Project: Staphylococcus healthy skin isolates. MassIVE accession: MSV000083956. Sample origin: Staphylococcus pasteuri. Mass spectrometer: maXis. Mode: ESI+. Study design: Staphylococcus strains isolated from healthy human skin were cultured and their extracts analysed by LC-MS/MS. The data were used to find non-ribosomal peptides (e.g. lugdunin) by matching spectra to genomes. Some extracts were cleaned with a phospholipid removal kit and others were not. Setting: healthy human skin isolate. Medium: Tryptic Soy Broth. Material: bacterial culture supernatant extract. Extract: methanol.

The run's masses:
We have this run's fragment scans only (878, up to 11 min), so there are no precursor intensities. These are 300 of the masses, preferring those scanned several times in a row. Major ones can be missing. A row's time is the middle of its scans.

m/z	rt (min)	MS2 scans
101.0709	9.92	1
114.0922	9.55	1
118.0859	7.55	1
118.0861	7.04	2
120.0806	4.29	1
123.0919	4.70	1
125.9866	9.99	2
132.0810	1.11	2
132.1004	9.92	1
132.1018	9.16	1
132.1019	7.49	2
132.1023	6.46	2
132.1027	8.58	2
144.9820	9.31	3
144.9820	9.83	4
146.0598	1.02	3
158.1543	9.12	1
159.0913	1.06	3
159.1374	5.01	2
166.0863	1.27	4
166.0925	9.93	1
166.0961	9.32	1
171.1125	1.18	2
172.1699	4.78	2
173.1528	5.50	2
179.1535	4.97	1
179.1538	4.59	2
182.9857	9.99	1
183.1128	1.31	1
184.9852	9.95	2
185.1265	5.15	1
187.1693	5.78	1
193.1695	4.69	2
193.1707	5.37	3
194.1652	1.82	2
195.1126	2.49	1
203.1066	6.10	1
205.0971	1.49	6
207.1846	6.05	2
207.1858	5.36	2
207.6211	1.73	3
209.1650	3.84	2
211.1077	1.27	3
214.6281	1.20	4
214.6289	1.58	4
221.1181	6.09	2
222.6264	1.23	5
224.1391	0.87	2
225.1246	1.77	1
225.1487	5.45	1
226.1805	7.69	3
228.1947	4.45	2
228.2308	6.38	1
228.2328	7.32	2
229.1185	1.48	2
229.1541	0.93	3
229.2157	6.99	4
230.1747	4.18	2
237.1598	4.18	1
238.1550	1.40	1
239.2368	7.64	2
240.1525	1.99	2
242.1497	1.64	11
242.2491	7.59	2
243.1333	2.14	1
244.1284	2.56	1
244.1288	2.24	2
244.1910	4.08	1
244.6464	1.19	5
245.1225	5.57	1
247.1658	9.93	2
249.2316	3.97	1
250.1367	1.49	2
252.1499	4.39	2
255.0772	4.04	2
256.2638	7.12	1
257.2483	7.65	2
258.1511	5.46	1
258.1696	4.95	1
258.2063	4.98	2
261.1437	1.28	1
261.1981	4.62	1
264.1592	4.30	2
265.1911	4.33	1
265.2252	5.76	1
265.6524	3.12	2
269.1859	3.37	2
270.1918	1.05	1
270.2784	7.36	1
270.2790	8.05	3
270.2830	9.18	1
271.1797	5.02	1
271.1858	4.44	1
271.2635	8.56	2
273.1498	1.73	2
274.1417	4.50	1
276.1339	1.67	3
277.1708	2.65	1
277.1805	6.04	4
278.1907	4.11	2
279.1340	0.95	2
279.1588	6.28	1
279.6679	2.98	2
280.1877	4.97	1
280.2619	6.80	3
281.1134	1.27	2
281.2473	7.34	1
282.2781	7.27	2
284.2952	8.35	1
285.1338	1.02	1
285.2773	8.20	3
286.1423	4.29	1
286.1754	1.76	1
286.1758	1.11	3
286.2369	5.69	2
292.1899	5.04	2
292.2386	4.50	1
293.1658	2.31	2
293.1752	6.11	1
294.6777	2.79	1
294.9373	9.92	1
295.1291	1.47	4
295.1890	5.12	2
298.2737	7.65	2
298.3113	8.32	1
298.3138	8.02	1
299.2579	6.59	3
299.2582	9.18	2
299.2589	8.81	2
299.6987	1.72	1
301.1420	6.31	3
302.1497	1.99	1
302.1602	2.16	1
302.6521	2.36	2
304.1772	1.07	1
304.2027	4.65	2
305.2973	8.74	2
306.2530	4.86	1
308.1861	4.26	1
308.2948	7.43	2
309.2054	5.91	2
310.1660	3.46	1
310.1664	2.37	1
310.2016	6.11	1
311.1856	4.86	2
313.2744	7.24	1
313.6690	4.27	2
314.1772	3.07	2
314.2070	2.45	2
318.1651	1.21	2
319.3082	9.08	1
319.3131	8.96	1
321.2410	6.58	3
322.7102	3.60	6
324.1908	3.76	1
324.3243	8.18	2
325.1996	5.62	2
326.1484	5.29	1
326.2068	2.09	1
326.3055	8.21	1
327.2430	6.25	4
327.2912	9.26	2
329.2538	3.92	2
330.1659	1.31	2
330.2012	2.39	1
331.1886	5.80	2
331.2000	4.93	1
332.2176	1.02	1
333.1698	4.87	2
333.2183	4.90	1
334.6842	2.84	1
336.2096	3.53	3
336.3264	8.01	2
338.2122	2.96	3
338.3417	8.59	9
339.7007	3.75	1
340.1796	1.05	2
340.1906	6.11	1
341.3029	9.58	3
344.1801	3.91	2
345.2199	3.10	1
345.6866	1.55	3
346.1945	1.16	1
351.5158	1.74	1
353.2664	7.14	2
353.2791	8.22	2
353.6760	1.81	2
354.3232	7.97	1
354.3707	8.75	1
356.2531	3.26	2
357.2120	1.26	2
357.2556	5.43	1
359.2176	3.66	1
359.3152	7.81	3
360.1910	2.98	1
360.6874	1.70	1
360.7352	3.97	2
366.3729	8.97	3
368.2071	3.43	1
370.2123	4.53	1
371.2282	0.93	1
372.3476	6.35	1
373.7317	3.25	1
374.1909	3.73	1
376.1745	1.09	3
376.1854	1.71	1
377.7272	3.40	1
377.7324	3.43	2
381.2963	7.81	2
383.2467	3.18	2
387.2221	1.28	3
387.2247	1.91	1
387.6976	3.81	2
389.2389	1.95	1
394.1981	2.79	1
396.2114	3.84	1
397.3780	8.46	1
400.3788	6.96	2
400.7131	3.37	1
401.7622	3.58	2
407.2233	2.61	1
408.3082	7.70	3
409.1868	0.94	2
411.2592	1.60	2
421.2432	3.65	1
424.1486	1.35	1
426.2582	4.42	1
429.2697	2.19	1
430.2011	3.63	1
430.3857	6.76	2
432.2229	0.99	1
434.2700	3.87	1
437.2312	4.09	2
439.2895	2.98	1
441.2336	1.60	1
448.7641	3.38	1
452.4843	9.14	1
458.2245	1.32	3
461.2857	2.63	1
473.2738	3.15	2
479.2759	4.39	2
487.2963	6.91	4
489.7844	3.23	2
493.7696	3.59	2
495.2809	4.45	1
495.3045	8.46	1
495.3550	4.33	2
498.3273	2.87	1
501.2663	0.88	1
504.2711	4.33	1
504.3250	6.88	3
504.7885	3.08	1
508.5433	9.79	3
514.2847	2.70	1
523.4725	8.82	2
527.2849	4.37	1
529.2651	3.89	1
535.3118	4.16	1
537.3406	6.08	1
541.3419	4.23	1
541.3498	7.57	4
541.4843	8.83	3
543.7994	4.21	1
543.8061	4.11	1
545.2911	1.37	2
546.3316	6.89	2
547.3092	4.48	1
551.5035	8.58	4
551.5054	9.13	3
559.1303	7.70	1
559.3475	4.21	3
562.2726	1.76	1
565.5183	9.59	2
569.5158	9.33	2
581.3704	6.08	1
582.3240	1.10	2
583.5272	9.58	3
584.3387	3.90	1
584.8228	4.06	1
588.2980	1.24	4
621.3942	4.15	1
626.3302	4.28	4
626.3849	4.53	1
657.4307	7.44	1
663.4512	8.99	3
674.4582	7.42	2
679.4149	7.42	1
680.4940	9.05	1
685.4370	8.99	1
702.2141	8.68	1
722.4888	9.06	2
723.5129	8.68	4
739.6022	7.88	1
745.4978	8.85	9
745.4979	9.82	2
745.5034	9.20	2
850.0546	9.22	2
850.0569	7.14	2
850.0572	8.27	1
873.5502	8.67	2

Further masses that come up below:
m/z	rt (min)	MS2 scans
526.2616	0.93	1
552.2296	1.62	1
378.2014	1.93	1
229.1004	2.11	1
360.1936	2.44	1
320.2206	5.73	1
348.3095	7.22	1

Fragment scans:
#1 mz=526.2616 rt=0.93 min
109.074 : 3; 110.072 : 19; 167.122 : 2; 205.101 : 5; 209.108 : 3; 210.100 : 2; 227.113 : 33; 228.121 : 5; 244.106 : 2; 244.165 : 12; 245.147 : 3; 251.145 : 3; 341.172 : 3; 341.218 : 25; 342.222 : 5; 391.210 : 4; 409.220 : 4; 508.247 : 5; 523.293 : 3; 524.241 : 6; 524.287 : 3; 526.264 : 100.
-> Tentatively CC(C)CC(NC(=O)CNC(=O)C(N)CCC(=O)O)C(=O)NC(Cc1cnc[nH]1)C(=O)NC(C)C(=O)O or a related isomer (C22H35N7O8, [M+H]+). This scan alone may not settle the call.
Chance of each structure for C22H35N7O8 [M+H]+:
  CC(C)CC(NC(=O)CNC(=O)C(N)CCC(=O)O)C(=O)NC(Cc1cnc[nH]1)C(=O)NC(C)C(=O)O: 22%
  CCC(C)C(NC(=O)CNC(=O)C(N)CCC(=O)O)C(=O)NC(Cc1cnc[nH]1)C(=O)NC(C)C(=O)O (in silico): 3%
  none of these: 75%
Peak formulas, by exact mass:
  109.074 C6H9N2+
  110.072 C5H8N3+
  205.101 C16H13+
  209.108 C14H13N2+
  244.165 C11H22N3O3+
  245.147 C11H21N2O4+
  409.220 C18H29N6O5+
  508.247 C22H34N7O7+
  526.264 C22H36N7O8+ precursor

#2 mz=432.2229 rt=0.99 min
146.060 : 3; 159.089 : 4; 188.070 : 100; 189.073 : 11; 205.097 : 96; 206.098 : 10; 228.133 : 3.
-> Tentatively CC(C)CC(NC(=O)C(N)CC(N)=O)C(=O)NC(Cc1c[nH]c2ccccc12)C(=O)O or a related isomer (C21H29N5O5, [M+H]+).
Chance of each structure for C21H29N5O5 [M+H]+:
  CC(C)CC(NC(=O)C(N)CC(N)=O)C(=O)NC(Cc1c[nH]c2ccccc12)C(=O)O: 23%
  CCC(C)C(NC(=O)C(N)CC(N)=O)C(=O)NC(Cc1c[nH]c2ccccc12)C(=O)O: 7%
  none of these: 70%
Peak formulas, by exact mass:
  188.070 C11H10NO2+
  205.097 C11H13N2O2+

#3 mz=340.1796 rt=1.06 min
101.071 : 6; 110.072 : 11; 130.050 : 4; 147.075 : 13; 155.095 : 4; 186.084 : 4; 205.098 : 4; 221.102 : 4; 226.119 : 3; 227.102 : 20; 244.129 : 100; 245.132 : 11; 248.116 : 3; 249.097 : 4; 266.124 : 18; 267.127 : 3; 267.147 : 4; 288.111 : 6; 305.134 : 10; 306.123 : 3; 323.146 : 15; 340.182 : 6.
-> Tentatively Alogliptin, Cn1c(=O)cc(N2CCCC(N)C2)n(Cc2ccccc2C#N)c1=O or a related isomer (C18H21N5O2, [M+H]+). This scan alone may not settle the call.
Chance of each structure for C18H21N5O2 [M+H]+:
  Alogliptin, Cn1c(=O)cc(N2CCCC(N)C2)n(Cc2ccccc2C#N)c1=O: 31%
  none of these: 69%
Peak formulas, by exact mass:
  101.071 C4H9N2O+
  110.072 C5H8N3+
  221.102 C10H13N4O2+
  267.147 C17H19N2O+
  323.146 C18H19N4O2+

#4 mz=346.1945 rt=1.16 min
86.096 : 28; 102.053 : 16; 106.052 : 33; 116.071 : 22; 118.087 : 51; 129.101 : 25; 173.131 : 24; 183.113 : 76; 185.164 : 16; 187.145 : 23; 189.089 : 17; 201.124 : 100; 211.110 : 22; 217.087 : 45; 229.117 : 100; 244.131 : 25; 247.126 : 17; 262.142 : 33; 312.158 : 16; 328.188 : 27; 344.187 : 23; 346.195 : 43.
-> Tentatively Glu-Val-Val, CC(C)C(NC(=O)C(NC(=O)C(N)CCC(=O)O)C(C)C)C(=O)O or a related isomer (C15H27N3O6, [M+H]+).
Chance of each structure for C15H27N3O6 [M+H]+:
  Glu-Val-Val, CC(C)C(NC(=O)C(NC(=O)C(N)CCC(=O)O)C(C)C)C(=O)O: 36%
  none of these: 64%
Peak formulas, by exact mass:
  86.096 C5H12N+
  102.053 C4H8NO2+
  116.071 C5H10NO2+
  118.087 C5H12NO2+
  129.101 C6H13N2O+
  173.131 C13H17+
  183.113 C9H15N2O2+
  185.164 C10H21N2O+
  187.145 C9H19N2O2+
  201.124 C9H17N2O3+
  217.087 C13H13O3+
  229.117 C10H17N2O4+
  244.131 C10H18N3O4+
  247.126 C10H19N2O5+
  312.158 C14H22N3O5+
  328.188 C15H26N3O5+
  346.195 C15H28N3O6+ precursor

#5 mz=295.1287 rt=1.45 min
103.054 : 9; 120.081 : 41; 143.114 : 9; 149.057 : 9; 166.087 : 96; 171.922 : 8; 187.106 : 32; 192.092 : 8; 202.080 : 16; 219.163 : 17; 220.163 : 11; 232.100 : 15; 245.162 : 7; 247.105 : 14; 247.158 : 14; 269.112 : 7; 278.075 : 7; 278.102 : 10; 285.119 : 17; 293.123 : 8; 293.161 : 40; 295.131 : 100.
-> Tentatively Glutamylphenylalanine, NC(CCC(=O)NC(Cc1ccccc1)C(=O)O)C(=O)O (C14H18N2O5, [M+H]+). Class: Carboxylic acids and derivatives.
Chance of each structure for C14H18N2O5 [M+H]+:
  Glutamylphenylalanine, NC(CCC(=O)NC(Cc1ccccc1)C(=O)O)C(=O)O: 61%
  none of these: 39%
Peak formulas, by exact mass:
  103.054 C8H7+
  120.081 C8H10N+
  149.057 C4H9N2O4+
  166.087 C9H12NO2+
  187.106 C8H15N2O3+
  247.105 C13H15N2O3+
  269.112 C12H17N2O5+
  278.102 C14H16NO5+
  295.131 C14H19N2O5+ precursor

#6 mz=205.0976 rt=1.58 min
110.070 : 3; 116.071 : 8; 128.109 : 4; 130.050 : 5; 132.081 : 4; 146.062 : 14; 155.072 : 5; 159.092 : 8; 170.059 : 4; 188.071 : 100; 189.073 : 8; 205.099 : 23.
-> Tentative: Tryptophan (C11H12N2O2, [M+H]+), c1(CC(N)C(=O)O)c[nH]c2ccccc12, or a close isomer. Ambiguous: O=C(O)CNCc1c[nH]c2ccccc12 fits too.
Peak formulas, by exact mass:
  132.081 C9H10N+
  146.062 C9H8NO+
  159.092 C10H11N2+
  170.059 C11H8NO+
  188.071 C11H10NO2+
  205.099 C11H13N2O2+ precursor

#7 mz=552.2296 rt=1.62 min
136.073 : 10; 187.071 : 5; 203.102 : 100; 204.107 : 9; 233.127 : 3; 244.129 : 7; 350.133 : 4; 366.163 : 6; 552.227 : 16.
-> Tentatively CC(NC(=O)C(N)CC(=O)O)C(=O)NC(Cc1ccc(O)cc1)C(=O)N1CCCC1C(=O)NC(CO)C(=O)O or a related isomer (C24H33N5O10, [M+H]+). Class: Polypeptides.
Peak formulas, by exact mass:
  187.071 C7H11N2O4+
  203.102 C8H15N2O4+
  244.129 C10H18N3O4+
  552.227 C24H34N5O10+ precursor

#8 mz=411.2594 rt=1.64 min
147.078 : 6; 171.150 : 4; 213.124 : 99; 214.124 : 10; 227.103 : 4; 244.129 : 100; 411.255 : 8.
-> [M+H]+ of C20H34N4O5; probably CC(C)C(N)C(=O)NC(C(=O)N1CCCC1C(=O)N1CCCC1C(=O)O)C(C)C or a near isomer.
Peak formulas, by exact mass:
  147.078 C5H11N2O3+
  171.150 C9H19N2O+
  213.124 C10H17N2O3+
  214.124 C14H16NO+
  244.129 C10H18N3O4+
  411.255 C20H35N4O5+ precursor

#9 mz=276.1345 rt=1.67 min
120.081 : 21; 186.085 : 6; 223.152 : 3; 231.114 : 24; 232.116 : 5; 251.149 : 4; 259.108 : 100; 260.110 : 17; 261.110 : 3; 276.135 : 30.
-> Tentatively Cyclo(S-Phe-S-Gln), NC(=O)CCC1NC(=O)C(Cc2ccccc2)NC1=O or a related isomer (C14H17N3O3, [M+H]+).
Peak formulas, by exact mass:
  120.081 C8H10N+
  186.085 C7H12N3O3+
  231.114 C13H15N2O2+
  259.108 C14H15N2O3+
  276.135 C14H18N3O3+ precursor

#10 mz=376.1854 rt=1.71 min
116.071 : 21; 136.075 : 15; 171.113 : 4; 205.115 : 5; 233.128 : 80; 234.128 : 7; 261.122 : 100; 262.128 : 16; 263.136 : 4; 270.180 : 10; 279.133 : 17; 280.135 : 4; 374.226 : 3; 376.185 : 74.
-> [M+H]+ of C19H25N3O5; probably Pro-Tyr-Pro, O=C(NC(Cc1ccc(O)cc1)C(=O)N1CCCC1C(=O)O)C1CCCN1 or a near isomer.
Peak formulas, by exact mass:
  116.071 C5H10NO2+
  136.075 C8H10NO+
  171.113 C8H15N2O2+
  233.128 C13H17N2O2+
  234.128 C17H16N+
  261.122 C14H17N2O3+
  263.136 C14H19N2O3+
  279.133 C14H19N2O4+
  376.185 C19H26N3O5+ precursor

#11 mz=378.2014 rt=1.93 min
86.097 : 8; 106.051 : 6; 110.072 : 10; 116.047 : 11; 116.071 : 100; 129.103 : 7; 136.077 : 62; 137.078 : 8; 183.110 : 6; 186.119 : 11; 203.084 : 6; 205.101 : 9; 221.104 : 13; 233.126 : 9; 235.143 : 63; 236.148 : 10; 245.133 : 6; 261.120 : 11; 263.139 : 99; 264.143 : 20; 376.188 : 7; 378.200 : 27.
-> [M+H]+ of C19H27N3O5; probably Tyr-Val-Pro, CC(C)C(NC(=O)C(N)Cc1ccc(O)cc1)C(=O)N1CCCC1C(=O)O or a near isomer.
Peak formulas, by exact mass:
  86.097 C5H12N+
  106.051 C3H8NO3+
  110.072 C5H8N3+
  116.071 C5H10NO2+
  129.103 C6H13N2O+
  136.077 C8H10NO+
  203.084 C16H11+
  205.101 C16H13+
  233.126 C13H17N2O2+
  235.143 C13H19N2O2+
  261.120 C14H17N2O3+
  263.139 C14H19N2O3+
  378.200 C19H28N3O5+ precursor

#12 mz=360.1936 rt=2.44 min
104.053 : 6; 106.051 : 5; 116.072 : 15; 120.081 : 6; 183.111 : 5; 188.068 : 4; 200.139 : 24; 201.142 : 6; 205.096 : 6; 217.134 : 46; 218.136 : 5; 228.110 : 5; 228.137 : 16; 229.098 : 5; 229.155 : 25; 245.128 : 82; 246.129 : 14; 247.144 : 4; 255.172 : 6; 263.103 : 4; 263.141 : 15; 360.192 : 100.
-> Tentatively Pro-Phe-Pro, O=C(NC(Cc1ccccc1)C(=O)N1CCCC1C(=O)O)C1CCCN1 or a related isomer (C19H25N3O4, [M+H]+). This scan alone may not settle the call.
Peak formulas, by exact mass:
  106.051 C3H8NO3+
  116.072 C5H10NO2+
  120.081 C8H10N+
  183.111 C9H15N2O2+
  200.139 C9H18N3O2+
  205.096 C11H13N2O2+
  217.134 C13H17N2O+
  228.137 C15H18NO+
  229.098 C13H13N2O2+
  229.155 C11H21N2O3+
  245.128 C14H17N2O2+
  247.144 C14H19N2O2+
  263.103 C13H15N2O4+
  360.192 C19H26N3O4+ precursor

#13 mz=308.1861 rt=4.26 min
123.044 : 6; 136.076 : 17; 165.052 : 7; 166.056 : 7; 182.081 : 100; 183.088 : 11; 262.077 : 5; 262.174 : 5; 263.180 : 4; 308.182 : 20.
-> Tentatively Tyr-C8:0, CCCCCCCC(=O)NC(Cc1ccc(O)cc1)C(=O)O (C17H25NO4, [M+H]+).
Chance of each structure for C17H25NO4 [M+H]+:
  Tyr-C8:0, CCCCCCCC(=O)NC(Cc1ccc(O)cc1)C(=O)O: 54%
  none of these: 46%
Peak formulas, by exact mass:
  123.044 C7H7O2+
  136.076 C8H10NO+
  165.052 C9H9O3+
  182.081 C9H12NO3+
  308.182 C17H26NO4+ precursor

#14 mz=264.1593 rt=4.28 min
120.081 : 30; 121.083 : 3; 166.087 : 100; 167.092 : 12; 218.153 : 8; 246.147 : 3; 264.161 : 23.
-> Phe-C6:0, C15H21NO3, [M+H]+, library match (level 2). SMILES CCCCCC(=O)NC(Cc1ccccc1)C(=O)O.
Peak formulas, by exact mass:
  120.081 C8H10N+ phenylalanine immonium
  166.087 C9H12NO2+ (piece *NC(Cc1ccccc1)C(=O)O)
  218.153 C14H20NO+
  264.161 C15H22NO3+ precursor

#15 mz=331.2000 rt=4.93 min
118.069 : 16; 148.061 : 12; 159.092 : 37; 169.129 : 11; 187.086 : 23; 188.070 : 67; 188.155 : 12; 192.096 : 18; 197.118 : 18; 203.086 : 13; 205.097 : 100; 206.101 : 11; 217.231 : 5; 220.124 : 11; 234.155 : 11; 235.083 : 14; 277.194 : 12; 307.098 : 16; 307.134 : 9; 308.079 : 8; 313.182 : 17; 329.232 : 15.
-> Tentatively Trp-C8:0, CCCCCCCC(=O)NC(Cc1c[nH]c2ccccc12)C(=O)O or a related isomer (C19H26N2O3, [M+H]+).
Chance of each structure for C19H26N2O3 [M+H]+:
  Trp-C8:0, CCCCCCCC(=O)NC(Cc1c[nH]c2ccccc12)C(=O)O: 14%
  none of these: 86%
Peak formulas, by exact mass:
  159.092 C10H11N2+
  187.086 C11H11N2O+
  188.070 C11H10NO2+
  197.118 C11H17O3+
  203.086 C16H11+
  205.097 C11H13N2O2+

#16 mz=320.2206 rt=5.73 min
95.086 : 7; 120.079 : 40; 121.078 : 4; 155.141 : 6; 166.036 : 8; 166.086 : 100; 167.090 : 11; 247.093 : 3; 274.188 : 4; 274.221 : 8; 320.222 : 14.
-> [M+H]+ of C19H29NO3, probably Phe-C10:0, CCCCCCCCCC(=O)NC(Cc1ccccc1)C(=O)O.
Chance of each structure for C19H29NO3 [M+H]+:
  Phe-C10:0, CCCCCCCCCC(=O)NC(Cc1ccccc1)C(=O)O: 75%
  none of these: 25%
Peak formulas, by exact mass:
  95.086 C7H11+
  120.079 C8H10N+ phenylalanine immonium
  155.141 C10H19O+ (piece *C(=O)CCCCCCCCC)
  166.086 C9H12NO2+ (piece *NC(Cc1ccccc1)C(=O)O)
  320.222 C19H30NO3+ precursor

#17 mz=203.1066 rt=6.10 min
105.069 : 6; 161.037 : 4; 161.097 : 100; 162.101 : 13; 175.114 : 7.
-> Tentatively CC(=O)c1ccc2c(c1)C=CC(C)(C)O2 or a related isomer (C13H14O2, [M+H]+). This scan alone may not settle the call.
Chance of each structure for C13H14O2 [M+H]+:
  CC(=O)c1ccc2c(c1)C=CC(C)(C)O2: 40%
  octadecanoyl-[ACP], C=C(C)C1Cc2cc(C(C)=O)ccc2O1: 8%
  none of these: 52%
Peak formulas, by exact mass:
  105.069 C8H9+
  161.097 C11H13O+

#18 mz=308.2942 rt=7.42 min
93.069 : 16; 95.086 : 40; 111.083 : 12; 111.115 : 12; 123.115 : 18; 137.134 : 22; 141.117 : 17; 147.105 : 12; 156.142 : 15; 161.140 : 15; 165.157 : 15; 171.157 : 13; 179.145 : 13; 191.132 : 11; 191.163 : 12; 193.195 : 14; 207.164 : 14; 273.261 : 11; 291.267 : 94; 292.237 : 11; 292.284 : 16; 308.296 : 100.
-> Tentatively the lipid FA 20:2 amide (C20H37NO, [M+H]+).
Peak formulas, by exact mass:
  93.069 C7H9+
  95.086 C7H11+
  123.115 C9H15+
  193.195 C14H25+
  291.267 C20H35O+
  308.296 C20H38NO+ precursor

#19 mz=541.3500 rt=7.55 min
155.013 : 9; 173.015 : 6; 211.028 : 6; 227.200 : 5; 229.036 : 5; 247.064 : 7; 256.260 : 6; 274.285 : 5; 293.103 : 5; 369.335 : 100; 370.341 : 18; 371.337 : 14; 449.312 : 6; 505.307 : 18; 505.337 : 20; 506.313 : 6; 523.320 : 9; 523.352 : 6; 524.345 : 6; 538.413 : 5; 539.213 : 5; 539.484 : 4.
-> Likely the lipid LPG 20:0 (C26H53O9P, [M+H]+).
Peak formulas, by exact mass:
  227.200 C14H27O2+
  369.335 C23H45O3+

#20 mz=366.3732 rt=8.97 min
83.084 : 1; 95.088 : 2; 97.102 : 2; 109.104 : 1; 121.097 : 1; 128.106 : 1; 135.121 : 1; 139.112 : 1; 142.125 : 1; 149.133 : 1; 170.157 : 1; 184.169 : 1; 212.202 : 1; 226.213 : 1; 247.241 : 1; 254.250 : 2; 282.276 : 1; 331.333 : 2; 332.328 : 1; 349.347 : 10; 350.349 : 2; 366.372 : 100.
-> Likely the lipid FA 24:1 amide (C24H47NO, [M+H]+).
Peak formulas, by exact mass:
  83.084 C6H11+
  97.102 C7H13+
  128.106 C7H14NO+
  139.112 C9H15O+
  149.133 C11H17+
  184.169 C11H22NO+
  212.202 C13H26NO+
  254.250 C16H32NO+
  282.276 C18H36NO+
  331.333 C24H43+
  332.328 C23H42N+
  349.347 C24H45O+
  366.372 C24H48NO+ precursor

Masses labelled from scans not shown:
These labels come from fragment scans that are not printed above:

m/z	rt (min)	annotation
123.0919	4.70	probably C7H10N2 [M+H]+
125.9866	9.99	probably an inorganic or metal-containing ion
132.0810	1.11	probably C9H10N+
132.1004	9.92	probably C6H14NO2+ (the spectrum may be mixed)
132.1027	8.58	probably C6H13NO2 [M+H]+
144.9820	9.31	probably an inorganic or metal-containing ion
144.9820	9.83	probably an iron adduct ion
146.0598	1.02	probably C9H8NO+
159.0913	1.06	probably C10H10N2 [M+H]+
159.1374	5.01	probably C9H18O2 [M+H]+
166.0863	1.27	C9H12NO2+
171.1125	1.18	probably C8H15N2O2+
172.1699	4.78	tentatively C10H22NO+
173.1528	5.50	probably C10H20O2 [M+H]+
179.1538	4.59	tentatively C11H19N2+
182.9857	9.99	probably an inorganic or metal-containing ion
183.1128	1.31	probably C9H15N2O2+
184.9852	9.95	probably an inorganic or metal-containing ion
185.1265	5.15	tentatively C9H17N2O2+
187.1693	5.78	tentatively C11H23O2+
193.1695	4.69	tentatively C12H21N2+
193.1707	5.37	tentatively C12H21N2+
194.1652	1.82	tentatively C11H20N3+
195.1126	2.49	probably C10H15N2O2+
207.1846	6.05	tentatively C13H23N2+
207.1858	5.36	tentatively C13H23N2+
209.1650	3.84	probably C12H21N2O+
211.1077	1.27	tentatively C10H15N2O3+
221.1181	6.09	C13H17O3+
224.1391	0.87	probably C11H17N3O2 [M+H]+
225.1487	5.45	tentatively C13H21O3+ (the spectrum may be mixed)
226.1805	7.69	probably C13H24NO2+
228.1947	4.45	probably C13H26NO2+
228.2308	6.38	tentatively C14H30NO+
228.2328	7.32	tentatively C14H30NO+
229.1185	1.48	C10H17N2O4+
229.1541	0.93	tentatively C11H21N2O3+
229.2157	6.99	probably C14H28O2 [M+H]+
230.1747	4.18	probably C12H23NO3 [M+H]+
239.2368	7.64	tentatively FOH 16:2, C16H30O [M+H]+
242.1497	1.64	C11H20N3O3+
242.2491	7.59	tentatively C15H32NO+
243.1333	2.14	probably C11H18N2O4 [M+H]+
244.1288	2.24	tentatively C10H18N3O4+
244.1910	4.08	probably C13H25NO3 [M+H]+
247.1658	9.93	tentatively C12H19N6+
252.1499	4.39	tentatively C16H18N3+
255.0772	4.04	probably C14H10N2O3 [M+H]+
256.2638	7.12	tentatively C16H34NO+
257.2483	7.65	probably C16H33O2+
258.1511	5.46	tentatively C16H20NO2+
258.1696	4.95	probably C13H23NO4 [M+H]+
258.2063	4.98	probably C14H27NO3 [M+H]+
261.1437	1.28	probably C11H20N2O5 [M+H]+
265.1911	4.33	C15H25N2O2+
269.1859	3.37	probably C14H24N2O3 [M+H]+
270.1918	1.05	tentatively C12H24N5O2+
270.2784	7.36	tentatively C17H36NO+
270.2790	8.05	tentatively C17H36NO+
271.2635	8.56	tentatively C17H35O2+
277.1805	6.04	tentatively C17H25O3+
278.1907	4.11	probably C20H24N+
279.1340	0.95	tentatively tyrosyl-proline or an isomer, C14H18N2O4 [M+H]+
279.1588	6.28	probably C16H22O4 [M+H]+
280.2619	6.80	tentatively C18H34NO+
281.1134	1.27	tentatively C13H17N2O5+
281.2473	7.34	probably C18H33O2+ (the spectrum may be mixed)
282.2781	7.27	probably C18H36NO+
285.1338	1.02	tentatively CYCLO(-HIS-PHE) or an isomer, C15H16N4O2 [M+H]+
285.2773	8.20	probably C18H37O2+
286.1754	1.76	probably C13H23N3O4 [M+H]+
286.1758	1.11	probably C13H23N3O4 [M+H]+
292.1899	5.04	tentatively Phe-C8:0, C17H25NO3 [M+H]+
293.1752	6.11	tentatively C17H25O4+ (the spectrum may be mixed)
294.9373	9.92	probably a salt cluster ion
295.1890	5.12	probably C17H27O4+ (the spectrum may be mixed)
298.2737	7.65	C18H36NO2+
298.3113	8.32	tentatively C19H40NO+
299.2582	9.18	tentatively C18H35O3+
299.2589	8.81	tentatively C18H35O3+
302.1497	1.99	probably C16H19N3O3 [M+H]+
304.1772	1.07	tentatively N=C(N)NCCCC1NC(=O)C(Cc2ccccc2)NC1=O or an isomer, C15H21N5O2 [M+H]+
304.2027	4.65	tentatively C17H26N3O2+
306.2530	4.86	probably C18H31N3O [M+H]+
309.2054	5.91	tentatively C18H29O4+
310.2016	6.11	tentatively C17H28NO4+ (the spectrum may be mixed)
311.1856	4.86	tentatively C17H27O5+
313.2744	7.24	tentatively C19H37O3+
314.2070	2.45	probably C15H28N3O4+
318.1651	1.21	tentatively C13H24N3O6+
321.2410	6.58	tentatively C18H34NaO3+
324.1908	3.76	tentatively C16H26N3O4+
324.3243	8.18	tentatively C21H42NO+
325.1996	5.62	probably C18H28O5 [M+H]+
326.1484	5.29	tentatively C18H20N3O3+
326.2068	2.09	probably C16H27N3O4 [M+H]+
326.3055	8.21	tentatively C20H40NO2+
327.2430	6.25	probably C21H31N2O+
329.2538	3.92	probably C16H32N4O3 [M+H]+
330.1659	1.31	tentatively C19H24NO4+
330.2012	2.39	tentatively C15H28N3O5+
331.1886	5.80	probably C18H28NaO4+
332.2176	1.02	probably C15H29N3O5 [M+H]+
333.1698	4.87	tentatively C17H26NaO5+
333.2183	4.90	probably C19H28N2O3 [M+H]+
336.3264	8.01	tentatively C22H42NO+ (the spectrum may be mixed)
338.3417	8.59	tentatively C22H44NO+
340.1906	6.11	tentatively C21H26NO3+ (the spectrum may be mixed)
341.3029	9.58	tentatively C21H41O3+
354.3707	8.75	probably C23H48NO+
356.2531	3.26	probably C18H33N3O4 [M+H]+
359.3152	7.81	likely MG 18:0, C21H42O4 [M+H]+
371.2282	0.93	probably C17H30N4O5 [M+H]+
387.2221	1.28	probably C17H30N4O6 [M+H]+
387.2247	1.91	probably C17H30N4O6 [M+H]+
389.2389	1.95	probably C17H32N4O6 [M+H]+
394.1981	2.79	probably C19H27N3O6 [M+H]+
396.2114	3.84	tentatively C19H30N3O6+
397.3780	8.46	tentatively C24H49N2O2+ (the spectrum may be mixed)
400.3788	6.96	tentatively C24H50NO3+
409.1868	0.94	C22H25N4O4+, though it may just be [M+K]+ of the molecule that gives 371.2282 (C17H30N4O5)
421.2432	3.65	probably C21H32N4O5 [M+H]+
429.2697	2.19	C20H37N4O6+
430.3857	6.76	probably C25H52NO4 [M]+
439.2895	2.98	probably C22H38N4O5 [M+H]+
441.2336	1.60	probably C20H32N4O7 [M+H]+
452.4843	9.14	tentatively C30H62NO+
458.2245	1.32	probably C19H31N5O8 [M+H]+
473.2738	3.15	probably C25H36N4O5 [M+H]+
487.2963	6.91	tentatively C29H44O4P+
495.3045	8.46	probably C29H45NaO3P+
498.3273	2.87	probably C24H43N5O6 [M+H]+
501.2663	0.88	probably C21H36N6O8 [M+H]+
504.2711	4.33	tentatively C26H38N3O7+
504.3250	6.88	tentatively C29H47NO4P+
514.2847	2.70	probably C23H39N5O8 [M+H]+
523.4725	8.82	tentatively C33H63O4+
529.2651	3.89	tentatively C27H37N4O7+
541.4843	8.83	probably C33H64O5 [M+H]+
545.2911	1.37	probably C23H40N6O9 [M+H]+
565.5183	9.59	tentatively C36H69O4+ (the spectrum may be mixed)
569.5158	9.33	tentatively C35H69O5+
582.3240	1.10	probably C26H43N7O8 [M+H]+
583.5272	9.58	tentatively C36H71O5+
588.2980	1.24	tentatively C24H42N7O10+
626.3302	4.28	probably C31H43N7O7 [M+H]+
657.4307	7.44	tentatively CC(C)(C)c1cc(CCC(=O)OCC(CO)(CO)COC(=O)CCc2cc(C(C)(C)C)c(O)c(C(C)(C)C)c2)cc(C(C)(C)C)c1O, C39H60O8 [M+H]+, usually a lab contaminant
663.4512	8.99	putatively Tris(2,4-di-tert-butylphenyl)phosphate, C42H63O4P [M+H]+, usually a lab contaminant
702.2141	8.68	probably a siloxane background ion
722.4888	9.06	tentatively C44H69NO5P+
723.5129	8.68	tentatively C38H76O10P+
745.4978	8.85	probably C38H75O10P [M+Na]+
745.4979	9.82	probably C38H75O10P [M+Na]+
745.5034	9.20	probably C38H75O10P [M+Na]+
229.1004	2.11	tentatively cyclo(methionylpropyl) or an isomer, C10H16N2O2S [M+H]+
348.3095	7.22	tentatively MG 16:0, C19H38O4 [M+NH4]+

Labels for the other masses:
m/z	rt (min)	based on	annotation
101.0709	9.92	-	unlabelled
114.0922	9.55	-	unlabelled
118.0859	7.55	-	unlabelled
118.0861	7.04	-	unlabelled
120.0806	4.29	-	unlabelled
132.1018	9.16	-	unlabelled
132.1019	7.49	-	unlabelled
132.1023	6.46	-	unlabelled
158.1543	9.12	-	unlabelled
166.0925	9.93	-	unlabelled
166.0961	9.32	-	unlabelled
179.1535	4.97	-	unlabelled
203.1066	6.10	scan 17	tentatively CC(=O)c1ccc2c(c1)C=CC(C)(C)O2 or an isomer, C13H14O2 [M+H]+
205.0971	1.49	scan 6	tentatively Tryptophan or an isomer, C11H12N2O2 [M+H]+
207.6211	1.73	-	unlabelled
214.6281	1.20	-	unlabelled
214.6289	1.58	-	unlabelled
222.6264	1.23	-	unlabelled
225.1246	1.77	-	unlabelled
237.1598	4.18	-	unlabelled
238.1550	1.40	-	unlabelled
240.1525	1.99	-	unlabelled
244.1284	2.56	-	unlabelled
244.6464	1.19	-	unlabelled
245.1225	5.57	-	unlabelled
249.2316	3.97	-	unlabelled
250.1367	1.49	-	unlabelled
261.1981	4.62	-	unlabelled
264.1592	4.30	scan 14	putatively Phe-C6:0, C15H21NO3 [M+H]+
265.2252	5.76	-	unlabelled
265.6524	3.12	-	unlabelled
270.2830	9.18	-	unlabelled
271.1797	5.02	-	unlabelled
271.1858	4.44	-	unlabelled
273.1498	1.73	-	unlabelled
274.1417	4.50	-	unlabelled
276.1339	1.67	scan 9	tentatively Cyclo(S-Phe-S-Gln) or an isomer, C14H17N3O3 [M+H]+
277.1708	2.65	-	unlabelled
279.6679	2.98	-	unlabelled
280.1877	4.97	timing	probably [M+Na]+ of the molecule that gives 258.2063 (C14H27NO3)
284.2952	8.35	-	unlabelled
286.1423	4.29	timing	probably [M+Na]+ of the molecule that gives 264.1592 (putatively Phe-C6:0)
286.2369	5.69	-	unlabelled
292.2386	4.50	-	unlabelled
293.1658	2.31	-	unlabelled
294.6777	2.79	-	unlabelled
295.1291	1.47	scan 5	tentatively Glutamylphenylalanine, C14H18N2O5 [M+H]+
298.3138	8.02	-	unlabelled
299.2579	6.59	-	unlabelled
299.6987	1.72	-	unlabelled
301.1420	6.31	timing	probably [M+Na]+ of the molecule that gives 279.1588 (C16H22O4)
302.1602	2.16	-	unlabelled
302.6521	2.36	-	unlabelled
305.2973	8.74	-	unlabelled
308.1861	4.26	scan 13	tentatively Tyr-C8:0, C17H25NO4 [M+H]+
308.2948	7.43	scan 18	tentatively FA 20:2 amide, C20H37NO [M+H]+
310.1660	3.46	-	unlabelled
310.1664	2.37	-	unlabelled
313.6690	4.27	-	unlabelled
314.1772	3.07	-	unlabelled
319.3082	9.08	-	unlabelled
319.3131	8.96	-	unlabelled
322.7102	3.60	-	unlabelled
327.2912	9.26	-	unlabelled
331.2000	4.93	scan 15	tentatively Trp-C8:0 or an isomer, C19H26N2O3 [M+H]+
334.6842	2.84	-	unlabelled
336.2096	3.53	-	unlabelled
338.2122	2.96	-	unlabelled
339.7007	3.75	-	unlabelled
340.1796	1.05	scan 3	tentatively Alogliptin or an isomer, C18H21N5O2 [M+H]+
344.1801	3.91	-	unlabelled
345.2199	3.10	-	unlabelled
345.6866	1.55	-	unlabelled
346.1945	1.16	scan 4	tentatively Glu-Val-Val or an isomer, C15H27N3O6 [M+H]+
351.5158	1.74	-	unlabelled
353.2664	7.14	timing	probably [M+Na]+ of the molecule that gives 348.3095 (tentatively MG 16:0)
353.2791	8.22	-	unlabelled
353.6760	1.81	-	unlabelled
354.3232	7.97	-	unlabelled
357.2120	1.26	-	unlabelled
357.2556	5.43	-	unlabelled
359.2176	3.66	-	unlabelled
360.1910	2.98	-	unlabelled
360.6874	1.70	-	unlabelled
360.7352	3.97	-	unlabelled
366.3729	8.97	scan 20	likely FA 24:1 amide, C24H47NO [M+H]+, usually a lab contaminant
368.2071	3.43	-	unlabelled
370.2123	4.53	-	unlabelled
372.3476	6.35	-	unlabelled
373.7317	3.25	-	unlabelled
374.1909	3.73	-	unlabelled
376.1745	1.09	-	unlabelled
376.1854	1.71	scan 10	likely Pro-Tyr-Pro or an isomer, C19H25N3O5 [M+H]+
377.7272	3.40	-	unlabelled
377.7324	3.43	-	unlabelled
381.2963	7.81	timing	probably [M+Na]+ of the molecule that gives 359.3152 (likely MG 18:0)
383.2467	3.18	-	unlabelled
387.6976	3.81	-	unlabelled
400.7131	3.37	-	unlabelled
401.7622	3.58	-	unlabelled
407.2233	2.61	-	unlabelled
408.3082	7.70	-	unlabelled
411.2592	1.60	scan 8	likely CC(C)C(N)C(=O)NC(C(=O)N1CCCC1C(=O)N1CCCC1C(=O)O)C(C)C or an isomer, C20H34N4O5 [M+H]+
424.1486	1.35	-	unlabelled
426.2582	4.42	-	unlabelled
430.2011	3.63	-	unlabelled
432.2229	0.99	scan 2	tentatively CC(C)CC(NC(=O)C(N)CC(N)=O)C(=O)NC(Cc1c[nH]c2ccccc12)C(=O)O or an isomer, C21H29N5O5 [M+H]+
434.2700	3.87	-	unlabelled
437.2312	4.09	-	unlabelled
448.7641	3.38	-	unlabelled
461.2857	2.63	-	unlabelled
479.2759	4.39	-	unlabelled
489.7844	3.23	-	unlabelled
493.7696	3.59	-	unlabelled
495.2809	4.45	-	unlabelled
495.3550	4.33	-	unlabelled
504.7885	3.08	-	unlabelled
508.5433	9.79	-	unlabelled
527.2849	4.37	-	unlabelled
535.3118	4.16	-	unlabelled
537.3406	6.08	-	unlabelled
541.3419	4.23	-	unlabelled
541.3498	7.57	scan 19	likely LPG 20:0, C26H53O9P [M+H]+
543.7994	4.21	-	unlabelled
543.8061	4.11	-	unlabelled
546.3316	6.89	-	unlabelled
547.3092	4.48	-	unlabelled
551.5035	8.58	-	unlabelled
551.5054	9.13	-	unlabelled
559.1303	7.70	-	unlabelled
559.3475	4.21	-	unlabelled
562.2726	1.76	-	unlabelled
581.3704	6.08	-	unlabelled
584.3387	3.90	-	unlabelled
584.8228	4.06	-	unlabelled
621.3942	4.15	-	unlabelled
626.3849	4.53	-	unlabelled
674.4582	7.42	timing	probably [M+NH4]+ of the molecule that gives 657.4307 (C39H60O8), usually a lab contaminant
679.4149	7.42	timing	probably [M+Na]+ of the molecule that gives 657.4307 (C39H60O8), usually a lab contaminant
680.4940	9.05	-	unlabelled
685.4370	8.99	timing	probably [M+Na]+ of the molecule that gives 663.4512 (putatively Tris(2,4-di-tert-butylphenyl)phosphate), usually a lab contaminant
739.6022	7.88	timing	probably [2M+Na]+ of the molecule that gives 359.3152 (likely MG 18:0)
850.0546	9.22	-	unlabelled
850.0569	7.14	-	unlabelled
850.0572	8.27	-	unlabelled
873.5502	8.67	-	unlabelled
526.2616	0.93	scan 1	tentatively CC(C)CC(NC(=O)CNC(=O)C(N)CCC(=O)O)C(=O)NC(Cc1cnc[nH]1)C(=O)NC(C)C(=O)O or an isomer, C22H35N7O8 [M+H]+
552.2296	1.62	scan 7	tentatively CC(NC(=O)C(N)CC(=O)O)C(=O)NC(Cc1ccc(O)cc1)C(=O)N1CCCC1C(=O)NC(CO)C(=O)O or an isomer, C24H33N5O10 [M+H]+
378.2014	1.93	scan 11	likely Tyr-Val-Pro or an isomer, C19H27N3O5 [M+H]+
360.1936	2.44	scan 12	tentatively Pro-Phe-Pro or an isomer, C19H25N3O4 [M+H]+
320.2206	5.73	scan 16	likely Phe-C10:0, C19H29NO3 [M+H]+

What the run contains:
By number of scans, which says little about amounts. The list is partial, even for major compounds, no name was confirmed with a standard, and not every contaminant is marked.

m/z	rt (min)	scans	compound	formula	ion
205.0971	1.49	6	tentatively Tryptophan or an isomer	C11H12N2O2	[M+H]+
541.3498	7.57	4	likely LPG 20:0	C26H53O9P	[M+H]+
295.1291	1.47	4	tentatively Glutamylphenylalanine	C14H18N2O5	[M+H]+
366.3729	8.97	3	likely FA 24:1 amide, usually a lab contaminant	C24H47NO	[M+H]+
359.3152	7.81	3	likely MG 18:0	C21H42O4	[M+H]+
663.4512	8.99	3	putatively Tris(2,4-di-tert-butylphenyl)phosphate, usually a lab contaminant	C42H63O4P	[M+H]+
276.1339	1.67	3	tentatively Cyclo(S-Phe-S-Gln) or an isomer	C14H17N3O3	[M+H]+
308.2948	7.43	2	tentatively FA 20:2 amide	C20H37NO	[M+H]+
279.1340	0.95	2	tentatively tyrosyl-proline or an isomer	C14H18N2O4	[M+H]+
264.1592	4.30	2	putatively Phe-C6:0	C15H21NO3	[M+H]+
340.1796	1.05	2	tentatively Alogliptin or an isomer	C18H21N5O2	[M+H]+
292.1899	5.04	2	tentatively Phe-C8:0	C17H25NO3	[M+H]+
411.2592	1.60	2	likely CC(C)C(N)C(=O)NC(C(=O)N1CCCC1C(=O)N1CCCC1C(=O)O)C(C)C or an isomer	C20H34N4O5	[M+H]+
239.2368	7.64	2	tentatively FOH 16:2	C16H30O	[M+H]+
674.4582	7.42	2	tentatively CC(C)(C)c1cc(CCC(=O)OCC(CO)(CO)COC(=O)CCc2cc(C(C)(C)C)c(O)c(C(C)(C)C)c2)cc(C(C)(C)C)c1O, usually a lab contaminant	C39H60O8	probably [M+NH4]+
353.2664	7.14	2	tentatively MG 16:0	C19H38O4	probably [M+Na]+
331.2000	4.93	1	tentatively Trp-C8:0 or an isomer	C19H26N2O3	[M+H]+
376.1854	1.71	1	likely Pro-Tyr-Pro or an isomer	C19H25N3O5	[M+H]+
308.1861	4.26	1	tentatively Tyr-C8:0	C17H25NO4	[M+H]+
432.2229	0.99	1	tentatively CC(C)CC(NC(=O)C(N)CC(N)=O)C(=O)NC(Cc1c[nH]c2ccccc12)C(=O)O or an isomer	C21H29N5O5	[M+H]+
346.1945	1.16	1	tentatively Glu-Val-Val or an isomer	C15H27N3O6	[M+H]+
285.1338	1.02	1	tentatively CYCLO(-HIS-PHE) or an isomer	C15H16N4O2	[M+H]+
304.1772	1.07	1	tentatively N=C(N)NCCCC1NC(=O)C(Cc2ccccc2)NC1=O or an isomer	C15H21N5O2	[M+H]+
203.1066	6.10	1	tentatively CC(=O)c1ccc2c(c1)C=CC(C)(C)O2 or an isomer	C13H14O2	[M+H]+
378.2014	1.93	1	likely Tyr-Val-Pro or an isomer	C19H27N3O5	[M+H]+
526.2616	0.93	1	tentatively CC(C)CC(NC(=O)CNC(=O)C(N)CCC(=O)O)C(=O)NC(Cc1cnc[nH]1)C(=O)NC(C)C(=O)O or an isomer	C22H35N7O8	[M+H]+
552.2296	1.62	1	tentatively CC(NC(=O)C(N)CC(=O)O)C(=O)NC(Cc1ccc(O)cc1)C(=O)N1CCCC1C(=O)NC(CO)C(=O)O or an isomer	C24H33N5O10	[M+H]+
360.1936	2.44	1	tentatively Pro-Phe-Pro or an isomer	C19H25N3O4	[M+H]+
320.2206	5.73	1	likely Phe-C10:0	C19H29NO3	[M+H]+
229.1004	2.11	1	tentatively cyclo(methionylpropyl) or an isomer	C10H16N2O2S	[M+H]+